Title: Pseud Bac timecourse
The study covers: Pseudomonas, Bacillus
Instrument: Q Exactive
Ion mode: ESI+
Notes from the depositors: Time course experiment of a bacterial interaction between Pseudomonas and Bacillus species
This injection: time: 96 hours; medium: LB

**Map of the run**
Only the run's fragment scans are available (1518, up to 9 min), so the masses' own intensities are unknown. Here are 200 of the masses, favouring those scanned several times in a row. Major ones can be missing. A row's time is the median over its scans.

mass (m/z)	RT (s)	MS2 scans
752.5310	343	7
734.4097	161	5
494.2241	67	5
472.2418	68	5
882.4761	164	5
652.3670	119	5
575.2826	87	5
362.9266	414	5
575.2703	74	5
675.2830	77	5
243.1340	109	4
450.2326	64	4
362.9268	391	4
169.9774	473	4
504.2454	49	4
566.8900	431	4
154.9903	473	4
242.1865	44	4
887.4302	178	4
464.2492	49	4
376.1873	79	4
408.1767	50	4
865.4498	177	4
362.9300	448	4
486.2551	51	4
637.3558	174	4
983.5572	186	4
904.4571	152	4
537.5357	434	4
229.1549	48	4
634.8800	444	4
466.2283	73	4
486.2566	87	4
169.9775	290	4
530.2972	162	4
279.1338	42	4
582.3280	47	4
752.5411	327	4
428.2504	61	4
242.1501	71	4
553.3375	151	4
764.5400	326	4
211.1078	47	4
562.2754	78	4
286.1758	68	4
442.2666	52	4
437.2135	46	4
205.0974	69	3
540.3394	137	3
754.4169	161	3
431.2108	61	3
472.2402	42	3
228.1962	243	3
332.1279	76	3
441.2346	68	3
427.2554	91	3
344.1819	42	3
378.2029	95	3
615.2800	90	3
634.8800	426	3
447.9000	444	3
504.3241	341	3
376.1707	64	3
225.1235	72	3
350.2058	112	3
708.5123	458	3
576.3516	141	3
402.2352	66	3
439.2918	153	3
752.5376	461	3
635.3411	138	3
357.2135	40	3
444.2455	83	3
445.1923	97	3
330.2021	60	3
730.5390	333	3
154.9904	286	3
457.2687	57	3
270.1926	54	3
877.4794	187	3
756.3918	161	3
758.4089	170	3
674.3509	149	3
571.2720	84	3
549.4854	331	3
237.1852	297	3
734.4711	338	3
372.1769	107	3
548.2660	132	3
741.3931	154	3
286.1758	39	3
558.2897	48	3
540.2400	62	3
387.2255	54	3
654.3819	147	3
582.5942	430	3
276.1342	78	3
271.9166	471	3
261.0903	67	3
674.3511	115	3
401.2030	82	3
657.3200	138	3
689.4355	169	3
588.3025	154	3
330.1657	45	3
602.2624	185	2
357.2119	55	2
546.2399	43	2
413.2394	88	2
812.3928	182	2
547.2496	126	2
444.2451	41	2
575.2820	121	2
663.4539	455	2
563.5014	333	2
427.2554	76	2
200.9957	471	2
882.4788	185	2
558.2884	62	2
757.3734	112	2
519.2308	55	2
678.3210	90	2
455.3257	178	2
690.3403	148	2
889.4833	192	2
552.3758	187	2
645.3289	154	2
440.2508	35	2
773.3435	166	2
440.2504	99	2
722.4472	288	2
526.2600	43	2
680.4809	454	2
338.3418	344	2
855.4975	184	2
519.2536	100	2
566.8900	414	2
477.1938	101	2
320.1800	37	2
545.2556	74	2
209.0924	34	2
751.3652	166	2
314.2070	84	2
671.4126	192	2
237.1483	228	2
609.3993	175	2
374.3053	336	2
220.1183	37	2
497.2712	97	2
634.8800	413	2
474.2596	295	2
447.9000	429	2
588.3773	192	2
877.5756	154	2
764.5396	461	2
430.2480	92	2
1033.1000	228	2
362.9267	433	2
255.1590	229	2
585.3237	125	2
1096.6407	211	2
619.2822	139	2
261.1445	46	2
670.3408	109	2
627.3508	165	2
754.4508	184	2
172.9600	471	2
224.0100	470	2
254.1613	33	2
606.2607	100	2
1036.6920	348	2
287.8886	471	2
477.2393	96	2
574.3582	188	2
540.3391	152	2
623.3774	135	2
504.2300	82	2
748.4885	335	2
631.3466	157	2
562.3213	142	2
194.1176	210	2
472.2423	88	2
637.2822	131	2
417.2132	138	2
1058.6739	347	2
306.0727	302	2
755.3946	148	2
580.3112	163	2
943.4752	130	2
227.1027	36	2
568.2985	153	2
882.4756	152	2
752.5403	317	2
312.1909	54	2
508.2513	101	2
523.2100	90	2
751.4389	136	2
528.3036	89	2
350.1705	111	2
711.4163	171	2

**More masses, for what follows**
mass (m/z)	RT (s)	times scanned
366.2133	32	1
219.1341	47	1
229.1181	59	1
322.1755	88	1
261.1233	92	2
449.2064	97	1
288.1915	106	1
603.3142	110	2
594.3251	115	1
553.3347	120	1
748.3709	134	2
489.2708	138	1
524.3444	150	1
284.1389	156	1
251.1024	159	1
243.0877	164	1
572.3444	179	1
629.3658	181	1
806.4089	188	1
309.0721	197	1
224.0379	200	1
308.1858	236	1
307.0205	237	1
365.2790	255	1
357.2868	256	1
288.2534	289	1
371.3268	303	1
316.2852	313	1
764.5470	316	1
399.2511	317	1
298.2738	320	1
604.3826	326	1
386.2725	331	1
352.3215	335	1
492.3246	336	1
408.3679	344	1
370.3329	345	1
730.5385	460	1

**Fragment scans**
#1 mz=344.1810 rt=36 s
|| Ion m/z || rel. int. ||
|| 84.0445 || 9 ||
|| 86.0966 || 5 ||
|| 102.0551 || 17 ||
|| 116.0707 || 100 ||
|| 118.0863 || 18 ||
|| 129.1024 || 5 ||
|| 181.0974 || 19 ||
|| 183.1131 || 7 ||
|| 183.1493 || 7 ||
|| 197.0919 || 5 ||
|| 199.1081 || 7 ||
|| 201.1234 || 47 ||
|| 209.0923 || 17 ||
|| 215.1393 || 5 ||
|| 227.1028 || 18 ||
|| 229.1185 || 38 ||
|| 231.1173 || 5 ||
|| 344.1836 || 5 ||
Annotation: Likely Glu-Val-Pro, CC(C)C(NC(=O)C(N)CCC(=O)O)C(=O)N1CCCC1C(=O)O or a close isomer (C15H25N3O6, [M+H]+). Likely class: Carboxylic acids and derivatives.
Peak formulas, by exact mass: 344.1836 = C15H26N3O6+ precursor; 229.1185 = C10H17N2O4+; 227.1028 = C10H15N2O4+; 215.1393 = C10H19N2O3+; 209.0923 = C10H13N2O3+; 201.1234 = C9H17N2O3+; 199.1081 = C9H15N2O3+; 197.0919 = C9H13N2O3+; 183.1493 = C10H19N2O+; 183.1131 = C9H15N2O2+; 181.0974 = C9H13N2O2+; 129.1024 = C6H13N2O+; 118.0863 = C5H12NO2+; 116.0707 = C5H10NO2+; 102.0551 = C4H8NO2+; 86.0966 = C5H12N+; 84.0445 = C4H6NO+

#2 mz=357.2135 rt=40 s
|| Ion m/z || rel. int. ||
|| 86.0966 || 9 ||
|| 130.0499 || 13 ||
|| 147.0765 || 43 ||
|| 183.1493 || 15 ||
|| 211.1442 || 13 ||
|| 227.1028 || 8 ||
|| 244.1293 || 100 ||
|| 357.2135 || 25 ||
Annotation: Tentatively Ile-Pro-Gln, CCC(C)C(N)C(=O)N1CCCC1C(=O)NC(CCC(N)=O)C(=O)O or a related isomer (C16H28N4O5, [M+H]+).
Peak formulas, by exact mass: 357.2135 = C16H29N4O5+ precursor; 244.1293 = C10H18N3O4+; 227.1028 = C10H15N2O4+; 211.1442 = C11H19N2O2+; 183.1493 = C10H19N2O+; 147.0765 = C5H11N2O3+; 130.0499 = C5H8NO3+; 86.0966 = C5H12N+
Possible structures for C16H28N4O5 [M+H]+ (probability): Ile-Pro-Gln, CCC(C)C(N)C(=O)N1CCCC1C(=O)NC(CCC(N)=O)C(=O)O, p=38%; Leu-Pro-Gln, CC(C)CC(N)C(=O)N1CCCC1C(=O)NC(CCC(N)=O)C(=O)O, p=20%; something else, p=42%

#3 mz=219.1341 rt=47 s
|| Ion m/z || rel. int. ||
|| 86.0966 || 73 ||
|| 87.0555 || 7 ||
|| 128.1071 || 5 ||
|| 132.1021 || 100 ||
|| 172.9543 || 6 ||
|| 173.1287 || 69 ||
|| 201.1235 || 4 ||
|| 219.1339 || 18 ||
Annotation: Neutral formula C9H18N2O4 ([M+H]+); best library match Serylleucine, SMILES C(=O)(NC(CC(C)C)C(=O)O)C(N)CO. A positional isomer or stereoisomer could give the same spectrum. Class: Carboxylic acids and derivatives.
Peak formulas, by exact mass: 219.1339 = C9H19N2O4+ precursor; 201.1235 = C9H17N2O3+; 173.1287 = C8H17N2O2+; 132.1021 = C6H14NO2+; 87.0555 = C3H7N2O+; 86.0966 = C5H12N+

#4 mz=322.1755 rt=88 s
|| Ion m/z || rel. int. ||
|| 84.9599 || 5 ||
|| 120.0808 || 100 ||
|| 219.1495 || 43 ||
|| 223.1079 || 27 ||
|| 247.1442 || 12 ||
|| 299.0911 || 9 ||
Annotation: Likely Val-Phe-Gly, CC(C)C(N)C(=O)NC(Cc1ccccc1)C(=O)NCC(=O)O or a close isomer (C16H23N3O4, [M+H]+). Likely class: Polypeptides.
Peak formulas, by exact mass: 247.1442 = C14H19N2O2+; 223.1079 = C11H15N2O3+; 219.1495 = C13H19N2O+; 120.0808 = C8H10N+

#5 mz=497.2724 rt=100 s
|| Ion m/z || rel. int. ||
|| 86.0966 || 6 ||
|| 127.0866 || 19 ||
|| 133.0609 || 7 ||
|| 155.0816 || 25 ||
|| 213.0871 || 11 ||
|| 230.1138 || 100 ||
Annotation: Tentatively CCC(C)C(NC(=O)C1CCCN1C(=O)CN)C(=O)N1CCCC1C(=O)NC(CC(N)=O)C(=O)O or a related isomer (C22H36N6O7, [M+H]+). Likely class: Polypeptides.
Peak formulas, by exact mass: 230.1138 = C9H16N3O4+; 213.0871 = C9H13N2O4+; 155.0816 = C7H11N2O2+; 133.0609 = C4H9N2O3+; 127.0866 = C6H11N2O+; 86.0966 = C5H12N+

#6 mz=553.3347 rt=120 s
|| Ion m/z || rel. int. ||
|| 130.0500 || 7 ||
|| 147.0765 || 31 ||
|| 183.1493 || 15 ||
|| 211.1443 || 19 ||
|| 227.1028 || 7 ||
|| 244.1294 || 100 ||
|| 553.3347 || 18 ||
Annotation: Tentatively CC(C)CC(N)C(=O)N1CCCC1C(=O)NC(C(=O)N1CCCC1C(=O)NC(CCC(N)=O)C(=O)O)C(C)C or a related isomer (C26H44N6O7, [M+H]+).
Peak formulas, by exact mass: 553.3347 = C26H45N6O7+ precursor; 244.1294 = C10H18N3O4+; 227.1028 = C10H15N2O4+; 211.1443 = C11H19N2O2+; 183.1493 = C10H19N2O+; 147.0765 = C5H11N2O3+; 130.0500 = C5H8NO3+

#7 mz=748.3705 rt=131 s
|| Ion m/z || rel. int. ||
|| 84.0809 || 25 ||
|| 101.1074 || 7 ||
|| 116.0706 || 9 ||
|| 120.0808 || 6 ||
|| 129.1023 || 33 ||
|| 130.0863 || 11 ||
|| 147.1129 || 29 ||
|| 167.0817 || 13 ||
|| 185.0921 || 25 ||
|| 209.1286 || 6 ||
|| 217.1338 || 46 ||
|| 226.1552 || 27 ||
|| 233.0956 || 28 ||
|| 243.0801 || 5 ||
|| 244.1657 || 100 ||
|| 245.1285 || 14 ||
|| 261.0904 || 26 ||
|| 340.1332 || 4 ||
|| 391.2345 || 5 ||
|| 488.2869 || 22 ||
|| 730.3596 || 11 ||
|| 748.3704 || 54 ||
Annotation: Likely CSCCC(NC(=O)C(N)CCC(=O)O)C(=O)N1CCCC1C(=O)NC(Cc1ccccc1)C(=O)N1CCCC1C(=O)NC(CCCCN)C(=O)O or a close isomer (C35H53N7O9S, [M+H]+). Likely class: Polypeptides.
Peak formulas, by exact mass: 748.3704 = C35H54N7O9S+ precursor; 730.3596 = C35H52N7O8S+; 245.1285 = C14H17N2O2+; 244.1657 = C11H22N3O3+; 226.1552 = C11H20N3O2+; 217.1338 = C13H17N2O+; 209.1286 = C11H17N2O2+; 185.0921 = C8H13N2O3+; 167.0817 = C8H11N2O2+; 147.1129 = C6H15N2O2+; 130.0863 = C6H12NO2+; 129.1023 = C6H13N2O+; 120.0808 = C8H10N+; 116.0706 = C5H10NO2+; 101.1074 = C5H13N2+; 84.0809 = C5H10N+

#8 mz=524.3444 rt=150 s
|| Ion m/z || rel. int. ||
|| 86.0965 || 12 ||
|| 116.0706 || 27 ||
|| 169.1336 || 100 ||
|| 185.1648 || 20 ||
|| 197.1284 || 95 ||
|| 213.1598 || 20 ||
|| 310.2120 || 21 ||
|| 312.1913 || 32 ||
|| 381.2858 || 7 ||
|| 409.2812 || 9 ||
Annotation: Tentatively CC(C)CC(NC(=O)C(N)C(C)C)C(=O)N1CCCC1C(=O)NC(C(=O)N1CCCC1C(=O)O)C(C)C or a related isomer (C26H45N5O6, [M+H]+). Likely class: Polypeptides.
Peak formulas, by exact mass: 409.2812 = C21H37N4O4+; 381.2858 = C20H37N4O3+; 312.1913 = C15H26N3O4+; 310.2120 = C16H28N3O3+; 213.1598 = C11H21N2O2+; 197.1284 = C10H17N2O2+; 185.1648 = C10H21N2O+; 169.1336 = C9H17N2O+; 116.0706 = C5H10NO2+; 86.0965 = C5H12N+

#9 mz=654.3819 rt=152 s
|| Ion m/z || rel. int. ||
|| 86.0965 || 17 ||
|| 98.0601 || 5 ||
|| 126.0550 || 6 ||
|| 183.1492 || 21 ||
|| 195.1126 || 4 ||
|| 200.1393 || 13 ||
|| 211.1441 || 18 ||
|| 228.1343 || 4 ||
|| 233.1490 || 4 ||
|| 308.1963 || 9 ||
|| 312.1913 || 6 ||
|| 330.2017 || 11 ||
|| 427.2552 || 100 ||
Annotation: Tentatively CCC(C)C(NC(=O)C(N)CC(N)=O)C(=O)N1CCCC1C(=O)N1CCCC1C(=O)NC(CC(C)C)C(=O)NC(C(=O)O)C(C)O or a related isomer (C30H51N7O9, [M+H]+). Likely class: Polypeptides.
Peak formulas, by exact mass: 427.2552 = C20H35N4O6+; 312.1913 = C15H26N3O4+; 308.1963 = C16H26N3O3+; 233.1490 = C10H21N2O4+; 228.1343 = C10H18N3O3+; 211.1441 = C11H19N2O2+; 200.1393 = C9H18N3O2+; 195.1126 = C10H15N2O2+; 183.1492 = C10H19N2O+; 126.0550 = C6H8NO2+; 98.0601 = C5H8NO+; 86.0965 = C5H12N+
Possible structures for C30H51N7O9 [M+H]+ (probability): CCC(C)C(NC(=O)C(N)CC(N)=O)C(=O)N1CCCC1C(=O)N1CCCC1C(=O)NC(CC(C)C)C(=O)NC(C(=O)O)C(C)O, p=37%; CC(C)CC(NC(=O)C1CCCN1C(=O)C1CCCN1C(=O)C(CC(C)C)NC(=O)C(N)CC(N)=O)C(=O)NC(C(=O)O)C(C)O, p=6%; something else, p=57%

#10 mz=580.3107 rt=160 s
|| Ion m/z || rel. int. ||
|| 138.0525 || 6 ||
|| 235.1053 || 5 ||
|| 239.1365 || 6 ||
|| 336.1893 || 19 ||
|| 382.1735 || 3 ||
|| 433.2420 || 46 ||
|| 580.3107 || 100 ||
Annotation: Likely CC(C)C(N)C(=O)NC(C(=O)N1CCCC1C(=O)N1CCCC1C(=O)NC(Cc1ccccc1)C(=O)O)C(C)C or a close isomer (C29H43N5O6, [M+Na]+). Likely class: Polypeptides.
Peak formulas, by exact mass: 580.3107 = C29H43N5NaO6+ precursor; 433.2420 = C20H34N4NaO5+; 239.1365 = C10H20N2NaO3+; 235.1053 = C10H16N2NaO3+; 138.0525 = C5H9NNaO2+

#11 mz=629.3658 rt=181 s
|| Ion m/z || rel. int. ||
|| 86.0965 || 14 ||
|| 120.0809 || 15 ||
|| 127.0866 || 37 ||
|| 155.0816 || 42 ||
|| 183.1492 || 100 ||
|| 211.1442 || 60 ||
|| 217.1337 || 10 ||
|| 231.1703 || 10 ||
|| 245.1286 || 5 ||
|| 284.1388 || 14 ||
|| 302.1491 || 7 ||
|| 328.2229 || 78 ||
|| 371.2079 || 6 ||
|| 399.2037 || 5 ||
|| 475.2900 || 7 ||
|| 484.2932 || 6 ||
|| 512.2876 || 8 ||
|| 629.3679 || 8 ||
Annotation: Tentatively CCC(C)C(NC(=O)C1CCCN1C(=O)C(Cc1ccccc1)NC(=O)C1CCCN1C(=O)CN)C(=O)NC(C(=O)O)C(C)C or a related isomer (C32H48N6O7, [M+H]+). Likely class: Polypeptides.
Peak formulas, by exact mass: 629.3679 = C32H49N6O7+ precursor; 512.2876 = C27H38N5O5+; 484.2932 = C26H38N5O4+; 399.2037 = C21H27N4O4+; 328.2229 = C16H30N3O4+; 284.1388 = C16H18N3O2+; 245.1286 = C14H17N2O2+; 231.1703 = C11H23N2O3+; 217.1337 = C13H17N2O+; 211.1442 = C11H19N2O2+; 183.1492 = C10H19N2O+; 155.0816 = C7H11N2O2+; 127.0866 = C6H11N2O+; 120.0809 = C8H10N+; 86.0965 = C5H12N+
Possible structures for C32H48N6O7 [M+H]+ (probability): CCC(C)C(NC(=O)C1CCCN1C(=O)C(Cc1ccccc1)NC(=O)C1CCCN1C(=O)CN)C(=O)NC(C(=O)O)C(C)C, p=42%; CC(C)CC(NC(=O)C1CCCN1C(=O)C(Cc1ccccc1)NC(=O)C1CCCN1C(=O)CN)C(=O)NC(C(=O)O)C(C)C (in silico), p=7%; something else, p=51%

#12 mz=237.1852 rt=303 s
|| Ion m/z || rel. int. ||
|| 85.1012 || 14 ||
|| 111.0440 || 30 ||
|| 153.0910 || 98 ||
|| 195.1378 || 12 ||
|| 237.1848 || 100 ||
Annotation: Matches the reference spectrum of 2-n-hexyl-5-n-propylresorcinol. Formula C15H24O2, ion [M+H]+, structure CCCCCCc1c(O)cc(CCC)cc1O. Class: Benzenoids > Benzene and substituted derivatives.
Peak formulas, by exact mass: 237.1848 = C15H25O2+ precursor; 195.1378 = C12H19O2+; 153.0910 = C9H13O2+ (piece *c1c(O)cc(CCC)cc1O); 111.0440 = C6H7O2+; 85.1012 = C6H13+ (piece *CCCCCC)

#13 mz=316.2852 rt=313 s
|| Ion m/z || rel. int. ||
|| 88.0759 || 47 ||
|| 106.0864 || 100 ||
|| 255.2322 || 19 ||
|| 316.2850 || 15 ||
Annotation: Likely N,N-bis(2-hydroxyethyl)tetradecanamide, CCCCCCCCCCCCCC(=O)N(CCO)CCO or a close isomer (C18H37NO3, [M+H]+). Likely class: Fatty Acyls.
Peak formulas, by exact mass: 316.2850 = C18H38NO3+ precursor; 255.2322 = C16H31O2+; 106.0864 = C4H12NO2+; 88.0759 = C4H10NO+

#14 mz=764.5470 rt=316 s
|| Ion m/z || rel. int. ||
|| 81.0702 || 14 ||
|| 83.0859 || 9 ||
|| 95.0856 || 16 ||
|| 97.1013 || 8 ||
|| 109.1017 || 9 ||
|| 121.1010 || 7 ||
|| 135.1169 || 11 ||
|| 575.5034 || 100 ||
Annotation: phosphatidylglycerol (or its isomer BMP); PG 34:2; C40H75O10P; [M+NH4]+.
Peak formulas, by exact mass: 575.5034 = C37H67O4+; 135.1169 = C10H15+; 121.1010 = C9H13+; 109.1017 = C8H13+; 97.1013 = C7H13+; 95.0856 = C7H11+; 83.0859 = C6H11+; 81.0702 = C6H9+

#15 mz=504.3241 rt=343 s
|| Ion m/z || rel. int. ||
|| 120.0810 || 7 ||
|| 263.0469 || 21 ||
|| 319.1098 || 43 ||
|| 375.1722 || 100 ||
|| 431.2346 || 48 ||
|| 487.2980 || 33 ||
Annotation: Tentatively CC(C)(C)c1cc2c(c(C(C)(C)C)c1)OP(=O)(O)Oc1c(cc(C(C)(C)C)cc1C(C)(C)C)C2 (C29H43O4P, [M+NH4]+).
Peak formulas, by exact mass: 487.2980 = C29H44O4P+; 431.2346 = C25H36O4P+; 375.1722 = C21H28O4P+; 319.1098 = C17H20O4P+; 263.0469 = C13H12O4P+
Possible structures for C29H43O4P [M+NH4]+ (probability): CC(C)(C)c1cc2c(c(C(C)(C)C)c1)OP(=O)(O)Oc1c(cc(C(C)(C)C)cc1C(C)(C)C)C2, p=63%; something else, p=37%

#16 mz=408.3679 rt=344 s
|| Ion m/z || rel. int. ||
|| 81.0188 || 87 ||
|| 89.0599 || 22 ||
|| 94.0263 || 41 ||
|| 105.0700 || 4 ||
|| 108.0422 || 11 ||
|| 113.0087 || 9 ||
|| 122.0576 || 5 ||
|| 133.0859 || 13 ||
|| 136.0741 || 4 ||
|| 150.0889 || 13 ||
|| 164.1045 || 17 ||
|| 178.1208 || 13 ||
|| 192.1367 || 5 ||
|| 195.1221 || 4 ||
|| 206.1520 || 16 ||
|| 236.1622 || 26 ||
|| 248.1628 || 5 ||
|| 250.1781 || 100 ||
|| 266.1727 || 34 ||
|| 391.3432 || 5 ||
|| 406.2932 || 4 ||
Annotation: Tentatively 2-[2-[2-(2-tetradecoxyethoxy)ethoxy]ethoxy]ethanol, CCCCCCCCCCCCCCOCCOCCOCCOCCO or a related isomer (C22H46O5, [M+NH4]+).
Peak formulas, by exact mass: 391.3432 = C22H47O5+; 195.1221 = C8H19O5+; 105.0700 = C8H9+
Possible structures for C22H46O5 [M+NH4]+ (probability): 2-[2-[2-(2-tetradecoxyethoxy)ethoxy]ethoxy]ethanol, CCCCCCCCCCCCCCOCCOCCOCCOCCO, p=41%; something else, p=59%

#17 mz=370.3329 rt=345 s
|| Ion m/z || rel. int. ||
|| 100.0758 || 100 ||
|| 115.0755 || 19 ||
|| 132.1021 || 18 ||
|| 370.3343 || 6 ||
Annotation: Likely 6-(hexadecanoylamino)hexanoic acid, CCCCCCCCCCCCCCCC(=O)NCCCCCC(=O)O or a close isomer (C22H43NO3, [M+H]+).
Peak formulas, by exact mass: 370.3343 = C22H44NO3+ precursor; 132.1021 = C6H14NO2+; 115.0755 = C6H11O2+; 100.0758 = C5H10NO+

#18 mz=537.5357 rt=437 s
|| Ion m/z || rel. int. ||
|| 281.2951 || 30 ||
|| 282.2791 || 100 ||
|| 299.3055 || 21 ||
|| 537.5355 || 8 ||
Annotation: Likely N-[2-(hexadecanoylamino)ethyl]hexadecanamide, CCCCCCCCCCCCCCCC(=O)NCCNC(=O)CCCCCCCCCCCCCCC or a close isomer (C34H68N2O2, [M+H]+). Likely class: Fatty Acyls.
Peak formulas, by exact mass: 537.5355 = C34H69N2O2+ precursor; 299.3055 = C18H39N2O+; 282.2791 = C18H36NO+; 281.2951 = C18H37N2+

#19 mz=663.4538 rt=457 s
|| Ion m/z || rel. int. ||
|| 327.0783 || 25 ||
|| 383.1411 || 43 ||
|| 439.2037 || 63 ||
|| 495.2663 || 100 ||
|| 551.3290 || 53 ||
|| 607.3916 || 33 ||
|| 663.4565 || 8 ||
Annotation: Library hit: Tris(2,4-di-tert-butylphenyl)phosphate; C42H63O4P; [M+H]+; CC(C)(C)c1ccc(OP(=O)(Oc2ccc(C(C)(C)C)cc2C(C)(C)C)Oc2ccc(C(C)(C)C)cc2C(C)(C)C)c(C(C)(C)C)c1. Belongs to Organic acids and derivatives / Organic phosphoric acids and derivatives.
Peak formulas, by exact mass: 663.4565 = C42H64O4P+ precursor; 607.3916 = C38H56O4P+; 551.3290 = C34H48O4P+; 495.2663 = C30H40O4P+; 439.2037 = C26H32O4P+; 383.1411 = C22H24O4P+

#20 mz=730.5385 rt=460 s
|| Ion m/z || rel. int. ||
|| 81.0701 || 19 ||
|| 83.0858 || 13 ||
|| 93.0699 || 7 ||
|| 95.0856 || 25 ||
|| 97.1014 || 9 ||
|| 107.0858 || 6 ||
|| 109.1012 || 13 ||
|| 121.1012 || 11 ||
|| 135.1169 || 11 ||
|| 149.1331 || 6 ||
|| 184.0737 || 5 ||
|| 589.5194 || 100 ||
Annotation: [M+H]+ of PE 35:2, C40H76NO8P (rule-based lipid annotation).
Peak formulas, by exact mass: 589.5194 = C38H69O4+; 149.1331 = C11H17+; 135.1169 = C10H15+; 121.1012 = C9H13+; 109.1012 = C8H13+; 107.0858 = C8H11+; 97.1014 = C7H13+; 95.0856 = C7H11+; 93.0699 = C7H9+; 83.0858 = C6H11+; 81.0701 = C6H9+

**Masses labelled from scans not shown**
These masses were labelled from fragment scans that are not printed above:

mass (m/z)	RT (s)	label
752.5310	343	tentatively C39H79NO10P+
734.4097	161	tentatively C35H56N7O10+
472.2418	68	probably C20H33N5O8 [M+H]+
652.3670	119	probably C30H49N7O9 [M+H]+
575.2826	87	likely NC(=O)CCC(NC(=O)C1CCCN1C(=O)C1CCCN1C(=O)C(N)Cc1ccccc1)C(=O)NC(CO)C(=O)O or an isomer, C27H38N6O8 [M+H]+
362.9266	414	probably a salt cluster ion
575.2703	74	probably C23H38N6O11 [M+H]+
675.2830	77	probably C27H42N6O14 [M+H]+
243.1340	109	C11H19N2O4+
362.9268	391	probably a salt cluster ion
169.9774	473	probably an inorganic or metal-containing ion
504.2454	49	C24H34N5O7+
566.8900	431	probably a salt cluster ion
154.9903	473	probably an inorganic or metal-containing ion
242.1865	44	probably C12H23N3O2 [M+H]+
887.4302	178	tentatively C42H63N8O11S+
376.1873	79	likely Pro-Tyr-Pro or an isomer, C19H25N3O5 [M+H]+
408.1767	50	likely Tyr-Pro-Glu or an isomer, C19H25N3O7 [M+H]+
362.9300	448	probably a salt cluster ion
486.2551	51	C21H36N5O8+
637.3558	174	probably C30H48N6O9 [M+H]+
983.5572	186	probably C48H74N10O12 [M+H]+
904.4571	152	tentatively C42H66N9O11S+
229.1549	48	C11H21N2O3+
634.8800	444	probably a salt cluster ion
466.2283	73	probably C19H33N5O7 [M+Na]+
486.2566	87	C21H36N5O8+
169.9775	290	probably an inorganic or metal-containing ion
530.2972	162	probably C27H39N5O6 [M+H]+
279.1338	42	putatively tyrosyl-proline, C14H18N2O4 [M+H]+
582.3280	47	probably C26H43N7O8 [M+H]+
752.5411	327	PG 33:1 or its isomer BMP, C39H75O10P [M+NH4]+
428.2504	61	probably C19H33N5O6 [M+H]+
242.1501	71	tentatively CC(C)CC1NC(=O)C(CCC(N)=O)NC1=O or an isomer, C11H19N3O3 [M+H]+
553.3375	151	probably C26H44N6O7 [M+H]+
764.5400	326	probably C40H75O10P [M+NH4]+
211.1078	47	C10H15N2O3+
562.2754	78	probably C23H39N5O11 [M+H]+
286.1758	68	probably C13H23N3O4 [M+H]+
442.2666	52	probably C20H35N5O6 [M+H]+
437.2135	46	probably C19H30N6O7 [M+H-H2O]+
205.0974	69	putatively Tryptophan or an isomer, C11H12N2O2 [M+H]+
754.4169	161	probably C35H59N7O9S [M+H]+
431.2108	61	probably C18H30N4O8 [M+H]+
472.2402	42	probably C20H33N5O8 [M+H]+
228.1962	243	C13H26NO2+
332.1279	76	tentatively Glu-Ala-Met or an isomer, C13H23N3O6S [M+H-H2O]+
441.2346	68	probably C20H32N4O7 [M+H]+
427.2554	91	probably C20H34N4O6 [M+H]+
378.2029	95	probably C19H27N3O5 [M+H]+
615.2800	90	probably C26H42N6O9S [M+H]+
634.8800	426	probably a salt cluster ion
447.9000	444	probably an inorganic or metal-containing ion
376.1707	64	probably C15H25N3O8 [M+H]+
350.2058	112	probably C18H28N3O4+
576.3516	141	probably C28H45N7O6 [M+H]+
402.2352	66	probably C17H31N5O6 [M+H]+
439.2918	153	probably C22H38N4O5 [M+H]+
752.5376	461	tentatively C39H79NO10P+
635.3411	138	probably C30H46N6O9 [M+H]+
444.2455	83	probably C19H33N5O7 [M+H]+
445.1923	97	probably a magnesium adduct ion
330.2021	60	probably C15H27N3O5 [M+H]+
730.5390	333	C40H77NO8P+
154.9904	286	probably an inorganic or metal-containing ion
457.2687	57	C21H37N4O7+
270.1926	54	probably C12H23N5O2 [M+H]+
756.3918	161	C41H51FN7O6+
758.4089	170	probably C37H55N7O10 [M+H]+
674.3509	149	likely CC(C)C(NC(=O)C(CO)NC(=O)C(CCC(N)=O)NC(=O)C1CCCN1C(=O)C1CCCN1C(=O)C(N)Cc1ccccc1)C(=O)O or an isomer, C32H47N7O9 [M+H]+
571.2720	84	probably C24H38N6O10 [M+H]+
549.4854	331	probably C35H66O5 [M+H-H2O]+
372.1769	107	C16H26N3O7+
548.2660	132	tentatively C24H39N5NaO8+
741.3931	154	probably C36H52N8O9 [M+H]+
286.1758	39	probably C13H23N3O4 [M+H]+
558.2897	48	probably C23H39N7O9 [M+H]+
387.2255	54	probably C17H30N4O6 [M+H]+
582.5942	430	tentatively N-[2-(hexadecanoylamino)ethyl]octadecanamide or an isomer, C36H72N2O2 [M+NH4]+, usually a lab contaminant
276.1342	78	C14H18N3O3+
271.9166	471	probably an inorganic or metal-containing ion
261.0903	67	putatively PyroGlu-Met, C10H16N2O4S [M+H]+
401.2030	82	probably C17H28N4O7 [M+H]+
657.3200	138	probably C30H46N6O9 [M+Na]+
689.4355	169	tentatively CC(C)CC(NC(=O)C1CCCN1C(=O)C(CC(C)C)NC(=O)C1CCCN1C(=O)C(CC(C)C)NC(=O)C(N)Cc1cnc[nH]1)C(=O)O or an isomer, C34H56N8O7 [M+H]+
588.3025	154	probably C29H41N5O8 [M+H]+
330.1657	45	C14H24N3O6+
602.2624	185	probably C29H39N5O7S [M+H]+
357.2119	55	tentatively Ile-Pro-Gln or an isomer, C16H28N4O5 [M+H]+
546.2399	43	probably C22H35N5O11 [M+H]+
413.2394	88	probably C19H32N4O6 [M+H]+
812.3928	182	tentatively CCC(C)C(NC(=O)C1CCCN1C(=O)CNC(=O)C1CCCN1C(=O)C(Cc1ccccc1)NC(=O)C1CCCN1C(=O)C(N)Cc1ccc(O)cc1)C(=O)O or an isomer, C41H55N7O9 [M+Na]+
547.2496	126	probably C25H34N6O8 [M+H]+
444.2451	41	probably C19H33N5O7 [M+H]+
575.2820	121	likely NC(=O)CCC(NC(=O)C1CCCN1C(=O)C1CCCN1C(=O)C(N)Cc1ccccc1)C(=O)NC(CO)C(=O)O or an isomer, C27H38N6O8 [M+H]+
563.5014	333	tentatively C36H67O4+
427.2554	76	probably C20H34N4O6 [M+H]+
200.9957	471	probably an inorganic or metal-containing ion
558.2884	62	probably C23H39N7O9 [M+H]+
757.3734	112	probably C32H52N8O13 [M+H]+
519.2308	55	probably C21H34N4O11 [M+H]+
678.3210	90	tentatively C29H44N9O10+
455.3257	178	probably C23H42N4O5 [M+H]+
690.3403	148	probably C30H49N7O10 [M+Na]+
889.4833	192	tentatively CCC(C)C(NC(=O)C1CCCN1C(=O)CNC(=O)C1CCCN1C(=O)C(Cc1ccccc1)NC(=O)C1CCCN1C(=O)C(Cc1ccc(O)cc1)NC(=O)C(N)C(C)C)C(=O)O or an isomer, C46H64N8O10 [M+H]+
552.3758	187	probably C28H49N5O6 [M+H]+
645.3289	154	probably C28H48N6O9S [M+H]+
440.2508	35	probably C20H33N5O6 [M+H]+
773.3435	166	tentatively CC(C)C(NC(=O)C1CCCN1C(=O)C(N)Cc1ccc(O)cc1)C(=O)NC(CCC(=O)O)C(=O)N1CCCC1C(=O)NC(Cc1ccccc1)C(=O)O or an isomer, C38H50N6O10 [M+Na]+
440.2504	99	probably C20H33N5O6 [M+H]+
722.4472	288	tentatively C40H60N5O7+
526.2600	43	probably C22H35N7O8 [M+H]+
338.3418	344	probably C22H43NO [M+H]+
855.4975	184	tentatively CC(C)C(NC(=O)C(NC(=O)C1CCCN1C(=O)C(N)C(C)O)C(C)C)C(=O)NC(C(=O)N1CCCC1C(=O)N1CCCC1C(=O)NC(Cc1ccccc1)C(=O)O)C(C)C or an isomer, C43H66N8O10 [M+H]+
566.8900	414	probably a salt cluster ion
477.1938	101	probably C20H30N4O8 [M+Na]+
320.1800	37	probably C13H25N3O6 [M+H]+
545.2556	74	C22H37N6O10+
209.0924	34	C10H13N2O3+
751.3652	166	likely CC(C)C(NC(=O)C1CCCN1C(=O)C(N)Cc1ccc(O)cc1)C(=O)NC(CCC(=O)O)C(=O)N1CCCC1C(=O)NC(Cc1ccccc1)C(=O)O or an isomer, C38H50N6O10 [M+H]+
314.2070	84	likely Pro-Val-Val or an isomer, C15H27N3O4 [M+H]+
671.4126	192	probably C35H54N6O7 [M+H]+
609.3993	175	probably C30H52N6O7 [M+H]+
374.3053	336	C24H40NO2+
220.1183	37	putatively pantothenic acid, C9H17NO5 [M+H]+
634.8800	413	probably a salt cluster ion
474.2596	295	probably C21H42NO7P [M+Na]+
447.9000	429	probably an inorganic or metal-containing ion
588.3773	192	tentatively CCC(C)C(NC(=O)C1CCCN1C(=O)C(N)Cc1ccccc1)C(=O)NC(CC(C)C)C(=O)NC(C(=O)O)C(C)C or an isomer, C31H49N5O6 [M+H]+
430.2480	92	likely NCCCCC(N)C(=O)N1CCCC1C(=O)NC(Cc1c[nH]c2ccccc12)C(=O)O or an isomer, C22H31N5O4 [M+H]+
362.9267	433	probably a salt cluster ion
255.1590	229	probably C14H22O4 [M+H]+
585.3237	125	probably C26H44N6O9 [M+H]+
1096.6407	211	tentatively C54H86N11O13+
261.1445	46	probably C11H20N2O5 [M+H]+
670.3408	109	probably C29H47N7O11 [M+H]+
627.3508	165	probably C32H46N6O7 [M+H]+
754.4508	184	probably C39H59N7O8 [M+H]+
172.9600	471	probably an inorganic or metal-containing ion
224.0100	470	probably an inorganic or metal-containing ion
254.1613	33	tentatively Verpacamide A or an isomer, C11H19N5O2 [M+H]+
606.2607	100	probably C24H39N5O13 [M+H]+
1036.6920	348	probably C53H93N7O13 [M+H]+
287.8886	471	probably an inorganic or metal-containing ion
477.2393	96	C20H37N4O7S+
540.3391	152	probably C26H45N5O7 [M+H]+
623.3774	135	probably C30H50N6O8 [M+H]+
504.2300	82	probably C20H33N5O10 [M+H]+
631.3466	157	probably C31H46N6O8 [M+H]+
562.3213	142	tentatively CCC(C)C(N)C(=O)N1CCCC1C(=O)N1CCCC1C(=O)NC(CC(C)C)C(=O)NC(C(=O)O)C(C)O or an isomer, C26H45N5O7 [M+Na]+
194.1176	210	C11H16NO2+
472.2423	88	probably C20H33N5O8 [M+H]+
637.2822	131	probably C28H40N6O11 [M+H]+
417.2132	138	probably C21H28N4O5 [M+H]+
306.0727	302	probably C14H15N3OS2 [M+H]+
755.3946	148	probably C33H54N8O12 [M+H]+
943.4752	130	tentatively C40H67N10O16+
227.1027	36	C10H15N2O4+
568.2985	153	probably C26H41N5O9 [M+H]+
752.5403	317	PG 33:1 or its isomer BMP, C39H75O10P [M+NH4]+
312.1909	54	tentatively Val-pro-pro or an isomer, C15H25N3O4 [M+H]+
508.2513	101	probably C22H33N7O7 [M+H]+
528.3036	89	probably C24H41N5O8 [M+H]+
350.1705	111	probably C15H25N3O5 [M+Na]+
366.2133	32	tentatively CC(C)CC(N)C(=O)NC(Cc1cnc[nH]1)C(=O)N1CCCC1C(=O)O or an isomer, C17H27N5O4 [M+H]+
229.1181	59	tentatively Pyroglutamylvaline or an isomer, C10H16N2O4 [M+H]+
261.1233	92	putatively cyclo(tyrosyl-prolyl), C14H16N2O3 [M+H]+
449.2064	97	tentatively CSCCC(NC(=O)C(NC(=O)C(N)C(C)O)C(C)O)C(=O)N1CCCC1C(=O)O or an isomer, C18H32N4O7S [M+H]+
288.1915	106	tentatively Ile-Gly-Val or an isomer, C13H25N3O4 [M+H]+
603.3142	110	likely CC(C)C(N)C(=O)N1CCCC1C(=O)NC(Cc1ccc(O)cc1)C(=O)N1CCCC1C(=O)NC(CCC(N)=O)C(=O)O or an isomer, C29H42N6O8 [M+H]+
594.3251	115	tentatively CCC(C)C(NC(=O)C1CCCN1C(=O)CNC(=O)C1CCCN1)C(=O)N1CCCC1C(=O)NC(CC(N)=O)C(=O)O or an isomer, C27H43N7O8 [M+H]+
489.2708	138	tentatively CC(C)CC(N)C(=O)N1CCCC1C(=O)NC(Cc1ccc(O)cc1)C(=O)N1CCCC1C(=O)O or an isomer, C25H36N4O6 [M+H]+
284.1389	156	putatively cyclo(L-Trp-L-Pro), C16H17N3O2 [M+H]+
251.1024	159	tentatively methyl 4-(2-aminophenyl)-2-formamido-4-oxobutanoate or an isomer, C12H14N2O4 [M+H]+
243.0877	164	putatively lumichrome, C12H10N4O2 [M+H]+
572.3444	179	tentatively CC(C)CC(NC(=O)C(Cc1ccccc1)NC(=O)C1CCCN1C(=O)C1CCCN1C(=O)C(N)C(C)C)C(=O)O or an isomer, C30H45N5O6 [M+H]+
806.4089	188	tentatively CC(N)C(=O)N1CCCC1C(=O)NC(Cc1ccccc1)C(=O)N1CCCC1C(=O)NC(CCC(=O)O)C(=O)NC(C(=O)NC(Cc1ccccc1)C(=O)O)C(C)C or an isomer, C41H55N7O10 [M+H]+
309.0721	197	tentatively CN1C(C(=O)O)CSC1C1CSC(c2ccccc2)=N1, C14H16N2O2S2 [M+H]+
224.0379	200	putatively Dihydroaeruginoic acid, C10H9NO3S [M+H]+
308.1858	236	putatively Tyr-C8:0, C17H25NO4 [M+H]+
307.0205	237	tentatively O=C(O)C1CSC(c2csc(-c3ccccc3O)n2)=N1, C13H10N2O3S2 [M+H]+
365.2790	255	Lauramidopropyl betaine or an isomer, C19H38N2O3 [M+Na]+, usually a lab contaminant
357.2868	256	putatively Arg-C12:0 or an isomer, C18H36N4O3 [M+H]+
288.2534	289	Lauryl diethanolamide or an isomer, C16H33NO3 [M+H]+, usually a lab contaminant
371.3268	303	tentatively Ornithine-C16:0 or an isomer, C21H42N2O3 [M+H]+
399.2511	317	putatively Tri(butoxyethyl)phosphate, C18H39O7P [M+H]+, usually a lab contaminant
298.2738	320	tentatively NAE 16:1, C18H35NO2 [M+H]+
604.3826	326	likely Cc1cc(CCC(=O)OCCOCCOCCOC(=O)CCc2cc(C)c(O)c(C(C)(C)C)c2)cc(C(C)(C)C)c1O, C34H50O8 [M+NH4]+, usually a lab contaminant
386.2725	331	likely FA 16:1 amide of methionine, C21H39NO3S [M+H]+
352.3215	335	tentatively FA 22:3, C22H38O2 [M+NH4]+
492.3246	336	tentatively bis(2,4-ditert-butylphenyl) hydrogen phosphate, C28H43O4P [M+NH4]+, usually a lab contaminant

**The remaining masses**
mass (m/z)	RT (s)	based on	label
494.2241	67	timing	probably [M+Na]+ of the molecule that gives 472.2418 (C20H33N5O8)
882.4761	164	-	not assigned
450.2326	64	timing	probably [M+Na]+ of the molecule that gives 428.2504 (C19H33N5O6)
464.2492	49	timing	probably [M+Na]+ of the molecule that gives 442.2666 (C20H35N5O6)
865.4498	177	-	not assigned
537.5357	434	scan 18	likely N-[2-(hexadecanoylamino)ethyl]hexadecanamide or an isomer, C34H68N2O2 [M+H]+, usually a lab contaminant
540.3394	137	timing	probably [M+H]+ of the molecule that gives 562.3213 (C26H45N5O7)
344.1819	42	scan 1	likely Glu-Val-Pro or an isomer, C15H25N3O6 [M+H]+
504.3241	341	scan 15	tentatively CC(C)(C)c1cc2c(c(C(C)(C)C)c1)OP(=O)(O)Oc1c(cc(C(C)(C)C)cc1C(C)(C)C)C2, C29H43O4P [M+NH4]+, usually a lab contaminant
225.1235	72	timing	probably [M+H-NH3]+ of the molecule that gives 242.1501 (tentatively CC(C)CC1NC(=O)C(CCC(N)=O)NC1=O or an isomer)
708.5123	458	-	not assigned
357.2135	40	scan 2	tentatively Ile-Pro-Gln or an isomer, C16H28N4O5 [M+H]+
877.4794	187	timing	probably [M+Na]+ of the molecule that gives 855.4975 (C43H66N8O10)
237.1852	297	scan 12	putatively 2-n-hexyl-5-n-propylresorcinol, C15H24O2 [M+H]+
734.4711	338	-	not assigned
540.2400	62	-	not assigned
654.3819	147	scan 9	tentatively CCC(C)C(NC(=O)C(N)CC(N)=O)C(=O)N1CCCC1C(=O)N1CCCC1C(=O)NC(CC(C)C)C(=O)NC(C(=O)O)C(C)O or an isomer, C30H51N7O9 [M+H]+
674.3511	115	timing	probably [M+Na]+ of the molecule that gives 652.3670 (C30H49N7O9)
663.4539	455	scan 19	putatively Tris(2,4-di-tert-butylphenyl)phosphate, C42H63O4P [M+H]+, usually a lab contaminant
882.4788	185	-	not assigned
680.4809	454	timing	probably [M+NH4]+ of the molecule that gives 663.4539 (putatively Tris(2,4-di-tert-butylphenyl)phosphate), usually a lab contaminant
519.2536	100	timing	probably [M+Na]+ of the molecule that gives 497.2712 (C22H36N6O7)
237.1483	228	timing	probably [M+H-H2O]+ of the molecule that gives 255.1590 (C14H22O4)
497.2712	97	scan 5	tentatively CCC(C)C(NC(=O)C1CCCN1C(=O)CN)C(=O)N1CCCC1C(=O)NC(CC(N)=O)C(=O)O or an isomer, C22H36N6O7 [M+H]+
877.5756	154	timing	probably [2M+H]+ of the molecule that gives 439.2918 (C22H38N4O5)
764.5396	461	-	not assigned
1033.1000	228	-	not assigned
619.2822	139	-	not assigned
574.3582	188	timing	probably [M+Na]+ of the molecule that gives 552.3758 (C28H49N5O6)
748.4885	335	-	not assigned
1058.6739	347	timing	probably [M+Na]+ of the molecule that gives 1036.6920 (C53H93N7O13)
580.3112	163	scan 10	likely CC(C)C(N)C(=O)NC(C(=O)N1CCCC1C(=O)N1CCCC1C(=O)NC(Cc1ccccc1)C(=O)O)C(C)C or an isomer, C29H43N5O6 [M+Na]+
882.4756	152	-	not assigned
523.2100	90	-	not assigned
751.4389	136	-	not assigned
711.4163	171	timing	probably [M+Na]+ of the molecule that gives 689.4355 (C34H56N8O7)
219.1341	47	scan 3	putatively Serylleucine or an isomer, C9H18N2O4 [M+H]+
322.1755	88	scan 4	likely Val-Phe-Gly or an isomer, C16H23N3O4 [M+H]+
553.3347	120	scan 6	tentatively CC(C)CC(N)C(=O)N1CCCC1C(=O)NC(C(=O)N1CCCC1C(=O)NC(CCC(N)=O)C(=O)O)C(C)C or an isomer, C26H44N6O7 [M+H]+
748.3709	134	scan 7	likely CSCCC(NC(=O)C(N)CCC(=O)O)C(=O)N1CCCC1C(=O)NC(Cc1ccccc1)C(=O)N1CCCC1C(=O)NC(CCCCN)C(=O)O or an isomer, C35H53N7O9S [M+H]+
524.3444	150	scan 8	tentatively CC(C)CC(NC(=O)C(N)C(C)C)C(=O)N1CCCC1C(=O)NC(C(=O)N1CCCC1C(=O)O)C(C)C or an isomer, C26H45N5O6 [M+H]+
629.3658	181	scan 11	tentatively CCC(C)C(NC(=O)C1CCCN1C(=O)C(Cc1ccccc1)NC(=O)C1CCCN1C(=O)CN)C(=O)NC(C(=O)O)C(C)C or an isomer, C32H48N6O7 [M+H]+
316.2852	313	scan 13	likely N,N-bis(2-hydroxyethyl)tetradecanamide or an isomer, C18H37NO3 [M+H]+, usually a lab contaminant
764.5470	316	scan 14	PG 34:2 or its isomer BMP, C40H75O10P [M+NH4]+
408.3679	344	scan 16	tentatively 2-[2-[2-(2-tetradecoxyethoxy)ethoxy]ethoxy]ethanol or an isomer, C22H46O5 [M+NH4]+, usually a lab contaminant
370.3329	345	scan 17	likely 6-(hexadecanoylamino)hexanoic acid or an isomer, C22H43NO3 [M+H]+
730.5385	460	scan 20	PE 35:2, C40H76NO8P [M+H]+

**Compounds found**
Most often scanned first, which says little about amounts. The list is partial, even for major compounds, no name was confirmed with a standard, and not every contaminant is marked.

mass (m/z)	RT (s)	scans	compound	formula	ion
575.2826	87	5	likely NC(=O)CCC(NC(=O)C1CCCN1C(=O)C1CCCN1C(=O)C(N)Cc1ccccc1)C(=O)NC(CO)C(=O)O or an isomer	C27H38N6O8	[M+H]+
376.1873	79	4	likely Pro-Tyr-Pro or an isomer	C19H25N3O5	[M+H]+
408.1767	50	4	likely Tyr-Pro-Glu or an isomer	C19H25N3O7	[M+H]+
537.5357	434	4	likely N-[2-(hexadecanoylamino)ethyl]hexadecanamide or an isomer, usually a lab contaminant	C34H68N2O2	[M+H]+
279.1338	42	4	putatively tyrosyl-proline	C14H18N2O4	[M+H]+
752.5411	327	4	PG 33:1 or its isomer BMP	C39H75O10P	[M+NH4]+
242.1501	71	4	tentatively CC(C)CC1NC(=O)C(CCC(N)=O)NC1=O or an isomer	C11H19N3O3	[M+H]+
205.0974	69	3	putatively Tryptophan or an isomer	C11H12N2O2	[M+H]+
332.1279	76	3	tentatively Glu-Ala-Met or an isomer	C13H23N3O6S	[M+H-H2O]+
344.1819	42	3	likely Glu-Val-Pro or an isomer	C15H25N3O6	[M+H]+
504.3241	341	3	tentatively CC(C)(C)c1cc2c(c(C(C)(C)C)c1)OP(=O)(O)Oc1c(cc(C(C)(C)C)cc1C(C)(C)C)C2, usually a lab contaminant	C29H43O4P	[M+NH4]+
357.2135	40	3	tentatively Ile-Pro-Gln or an isomer	C16H28N4O5	[M+H]+
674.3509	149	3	likely CC(C)C(NC(=O)C(CO)NC(=O)C(CCC(N)=O)NC(=O)C1CCCN1C(=O)C1CCCN1C(=O)C(N)Cc1ccccc1)C(=O)O or an isomer	C32H47N7O9	[M+H]+
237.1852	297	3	putatively 2-n-hexyl-5-n-propylresorcinol	C15H24O2	[M+H]+
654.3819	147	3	tentatively CCC(C)C(NC(=O)C(N)CC(N)=O)C(=O)N1CCCC1C(=O)N1CCCC1C(=O)NC(CC(C)C)C(=O)NC(C(=O)O)C(C)O or an isomer	C30H51N7O9	[M+H]+
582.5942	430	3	tentatively N-[2-(hexadecanoylamino)ethyl]octadecanamide or an isomer, usually a lab contaminant	C36H72N2O2	[M+NH4]+
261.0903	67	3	putatively PyroGlu-Met	C10H16N2O4S	[M+H]+
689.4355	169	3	tentatively CC(C)CC(NC(=O)C1CCCN1C(=O)C(CC(C)C)NC(=O)C1CCCN1C(=O)C(CC(C)C)NC(=O)C(N)Cc1cnc[nH]1)C(=O)O or an isomer	C34H56N8O7	[M+H]+
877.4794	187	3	tentatively CC(C)C(NC(=O)C(NC(=O)C1CCCN1C(=O)C(N)C(C)O)C(C)C)C(=O)NC(C(=O)N1CCCC1C(=O)N1CCCC1C(=O)NC(Cc1ccccc1)C(=O)O)C(C)C or an isomer	C43H66N8O10	probably [M+Na]+
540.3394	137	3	tentatively CCC(C)C(N)C(=O)N1CCCC1C(=O)N1CCCC1C(=O)NC(CC(C)C)C(=O)NC(C(=O)O)C(C)O or an isomer	C26H45N5O7	probably [M+H]+
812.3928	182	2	tentatively CCC(C)C(NC(=O)C1CCCN1C(=O)CNC(=O)C1CCCN1C(=O)C(Cc1ccccc1)NC(=O)C1CCCN1C(=O)C(N)Cc1ccc(O)cc1)C(=O)O or an isomer	C41H55N7O9	[M+Na]+
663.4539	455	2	putatively Tris(2,4-di-tert-butylphenyl)phosphate, usually a lab contaminant	C42H63O4P	[M+H]+
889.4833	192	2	tentatively CCC(C)C(NC(=O)C1CCCN1C(=O)CNC(=O)C1CCCN1C(=O)C(Cc1ccccc1)NC(=O)C1CCCN1C(=O)C(Cc1ccc(O)cc1)NC(=O)C(N)C(C)C)C(=O)O or an isomer	C46H64N8O10	[M+H]+
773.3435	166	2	tentatively CC(C)C(NC(=O)C1CCCN1C(=O)C(N)Cc1ccc(O)cc1)C(=O)NC(CCC(=O)O)C(=O)N1CCCC1C(=O)NC(Cc1ccccc1)C(=O)O or an isomer	C38H50N6O10	[M+Na]+
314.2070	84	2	likely Pro-Val-Val or an isomer	C15H27N3O4	[M+H]+
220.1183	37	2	putatively pantothenic acid	C9H17NO5	[M+H]+
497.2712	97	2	tentatively CCC(C)C(NC(=O)C1CCCN1C(=O)CN)C(=O)N1CCCC1C(=O)NC(CC(N)=O)C(=O)O or an isomer	C22H36N6O7	[M+H]+
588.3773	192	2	tentatively CCC(C)C(NC(=O)C1CCCN1C(=O)C(N)Cc1ccccc1)C(=O)NC(CC(C)C)C(=O)NC(C(=O)O)C(C)C or an isomer	C31H49N5O6	[M+H]+
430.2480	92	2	likely NCCCCC(N)C(=O)N1CCCC1C(=O)NC(Cc1c[nH]c2ccccc12)C(=O)O or an isomer	C22H31N5O4	[M+H]+
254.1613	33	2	tentatively Verpacamide A or an isomer	C11H19N5O2	[M+H]+
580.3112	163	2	likely CC(C)C(N)C(=O)NC(C(=O)N1CCCC1C(=O)N1CCCC1C(=O)NC(Cc1ccccc1)C(=O)O)C(C)C or an isomer	C29H43N5O6	[M+Na]+
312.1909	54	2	tentatively Val-pro-pro or an isomer	C15H25N3O4	[M+H]+
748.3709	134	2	likely CSCCC(NC(=O)C(N)CCC(=O)O)C(=O)N1CCCC1C(=O)NC(Cc1ccccc1)C(=O)N1CCCC1C(=O)NC(CCCCN)C(=O)O or an isomer	C35H53N7O9S	[M+H]+
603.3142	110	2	likely CC(C)C(N)C(=O)N1CCCC1C(=O)NC(Cc1ccc(O)cc1)C(=O)N1CCCC1C(=O)NC(CCC(N)=O)C(=O)O or an isomer	C29H42N6O8	[M+H]+
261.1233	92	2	putatively cyclo(tyrosyl-prolyl)	C14H16N2O3	[M+H]+
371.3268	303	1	tentatively Ornithine-C16:0 or an isomer	C21H42N2O3	[M+H]+
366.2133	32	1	tentatively CC(C)CC(N)C(=O)NC(Cc1cnc[nH]1)C(=O)N1CCCC1C(=O)O or an isomer	C17H27N5O4	[M+H]+
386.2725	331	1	likely FA 16:1 amide of methionine	C21H39NO3S	[M+H]+
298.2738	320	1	tentatively NAE 16:1	C18H35NO2	[M+H]+
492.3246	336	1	tentatively bis(2,4-ditert-butylphenyl) hydrogen phosphate, usually a lab contaminant	C28H43O4P	[M+NH4]+
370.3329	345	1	likely 6-(hexadecanoylamino)hexanoic acid or an isomer	C22H43NO3	[M+H]+
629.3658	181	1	tentatively CCC(C)C(NC(=O)C1CCCN1C(=O)C(Cc1ccccc1)NC(=O)C1CCCN1C(=O)CN)C(=O)NC(C(=O)O)C(C)C or an isomer	C32H48N6O7	[M+H]+
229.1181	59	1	tentatively Pyroglutamylvaline or an isomer	C10H16N2O4	[M+H]+
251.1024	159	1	tentatively methyl 4-(2-aminophenyl)-2-formamido-4-oxobutanoate or an isomer	C12H14N2O4	[M+H]+
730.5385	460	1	PE 35:2	C40H76NO8P	[M+H]+
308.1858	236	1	putatively Tyr-C8:0	C17H25NO4	[M+H]+
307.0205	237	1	tentatively O=C(O)C1CSC(c2csc(-c3ccccc3O)n2)=N1	C13H10N2O3S2	[M+H]+
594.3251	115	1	tentatively CCC(C)C(NC(=O)C1CCCN1C(=O)CNC(=O)C1CCCN1)C(=O)N1CCCC1C(=O)NC(CC(N)=O)C(=O)O or an isomer	C27H43N7O8	[M+H]+
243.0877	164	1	putatively lumichrome	C12H10N4O2	[M+H]+
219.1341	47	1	putatively Serylleucine or an isomer	C9H18N2O4	[M+H]+
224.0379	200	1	putatively Dihydroaeruginoic acid	C10H9NO3S	[M+H]+
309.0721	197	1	tentatively CN1C(C(=O)O)CSC1C1CSC(c2ccccc2)=N1	C14H16N2O2S2	[M+H]+
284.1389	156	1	putatively cyclo(L-Trp-L-Pro)	C16H17N3O2	[M+H]+
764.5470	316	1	PG 34:2 or its isomer BMP	C40H75O10P	[M+NH4]+
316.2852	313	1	likely N,N-bis(2-hydroxyethyl)tetradecanamide or an isomer, usually a lab contaminant	C18H37NO3	[M+H]+
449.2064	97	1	tentatively CSCCC(NC(=O)C(NC(=O)C(N)C(C)O)C(C)O)C(=O)N1CCCC1C(=O)O or an isomer	C18H32N4O7S	[M+H]+
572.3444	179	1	tentatively CC(C)CC(NC(=O)C(Cc1ccccc1)NC(=O)C1CCCN1C(=O)C1CCCN1C(=O)C(N)C(C)C)C(=O)O or an isomer	C30H45N5O6	[M+H]+
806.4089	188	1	tentatively CC(N)C(=O)N1CCCC1C(=O)NC(Cc1ccccc1)C(=O)N1CCCC1C(=O)NC(CCC(=O)O)C(=O)NC(C(=O)NC(Cc1ccccc1)C(=O)O)C(C)C or an isomer	C41H55N7O10	[M+H]+
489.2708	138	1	tentatively CC(C)CC(N)C(=O)N1CCCC1C(=O)NC(Cc1ccc(O)cc1)C(=O)N1CCCC1C(=O)O or an isomer	C25H36N4O6	[M+H]+
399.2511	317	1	putatively Tri(butoxyethyl)phosphate, usually a lab contaminant	C18H39O7P	[M+H]+
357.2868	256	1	putatively Arg-C12:0 or an isomer	C18H36N4O3	[M+H]+
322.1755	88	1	likely Val-Phe-Gly or an isomer	C16H23N3O4	[M+H]+
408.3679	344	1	tentatively 2-[2-[2-(2-tetradecoxyethoxy)ethoxy]ethoxy]ethanol or an isomer, usually a lab contaminant	C22H46O5	[M+NH4]+
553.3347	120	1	tentatively CC(C)CC(N)C(=O)N1CCCC1C(=O)NC(C(=O)N1CCCC1C(=O)NC(CCC(N)=O)C(=O)O)C(C)C or an isomer	C26H44N6O7	[M+H]+
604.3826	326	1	likely Cc1cc(CCC(=O)OCCOCCOCCOC(=O)CCc2cc(C)c(O)c(C(C)(C)C)c2)cc(C(C)(C)C)c1O, usually a lab contaminant	C34H50O8	[M+NH4]+
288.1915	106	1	tentatively Ile-Gly-Val or an isomer	C13H25N3O4	[M+H]+
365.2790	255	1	Lauramidopropyl betaine or an isomer, usually a lab contaminant	C19H38N2O3	[M+Na]+
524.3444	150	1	tentatively CC(C)CC(NC(=O)C(N)C(C)C)C(=O)N1CCCC1C(=O)NC(C(=O)N1CCCC1C(=O)O)C(C)C or an isomer	C26H45N5O6	[M+H]+
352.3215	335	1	tentatively FA 22:3	C22H38O2	[M+NH4]+
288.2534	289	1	Lauryl diethanolamide or an isomer, usually a lab contaminant	C16H33NO3	[M+H]+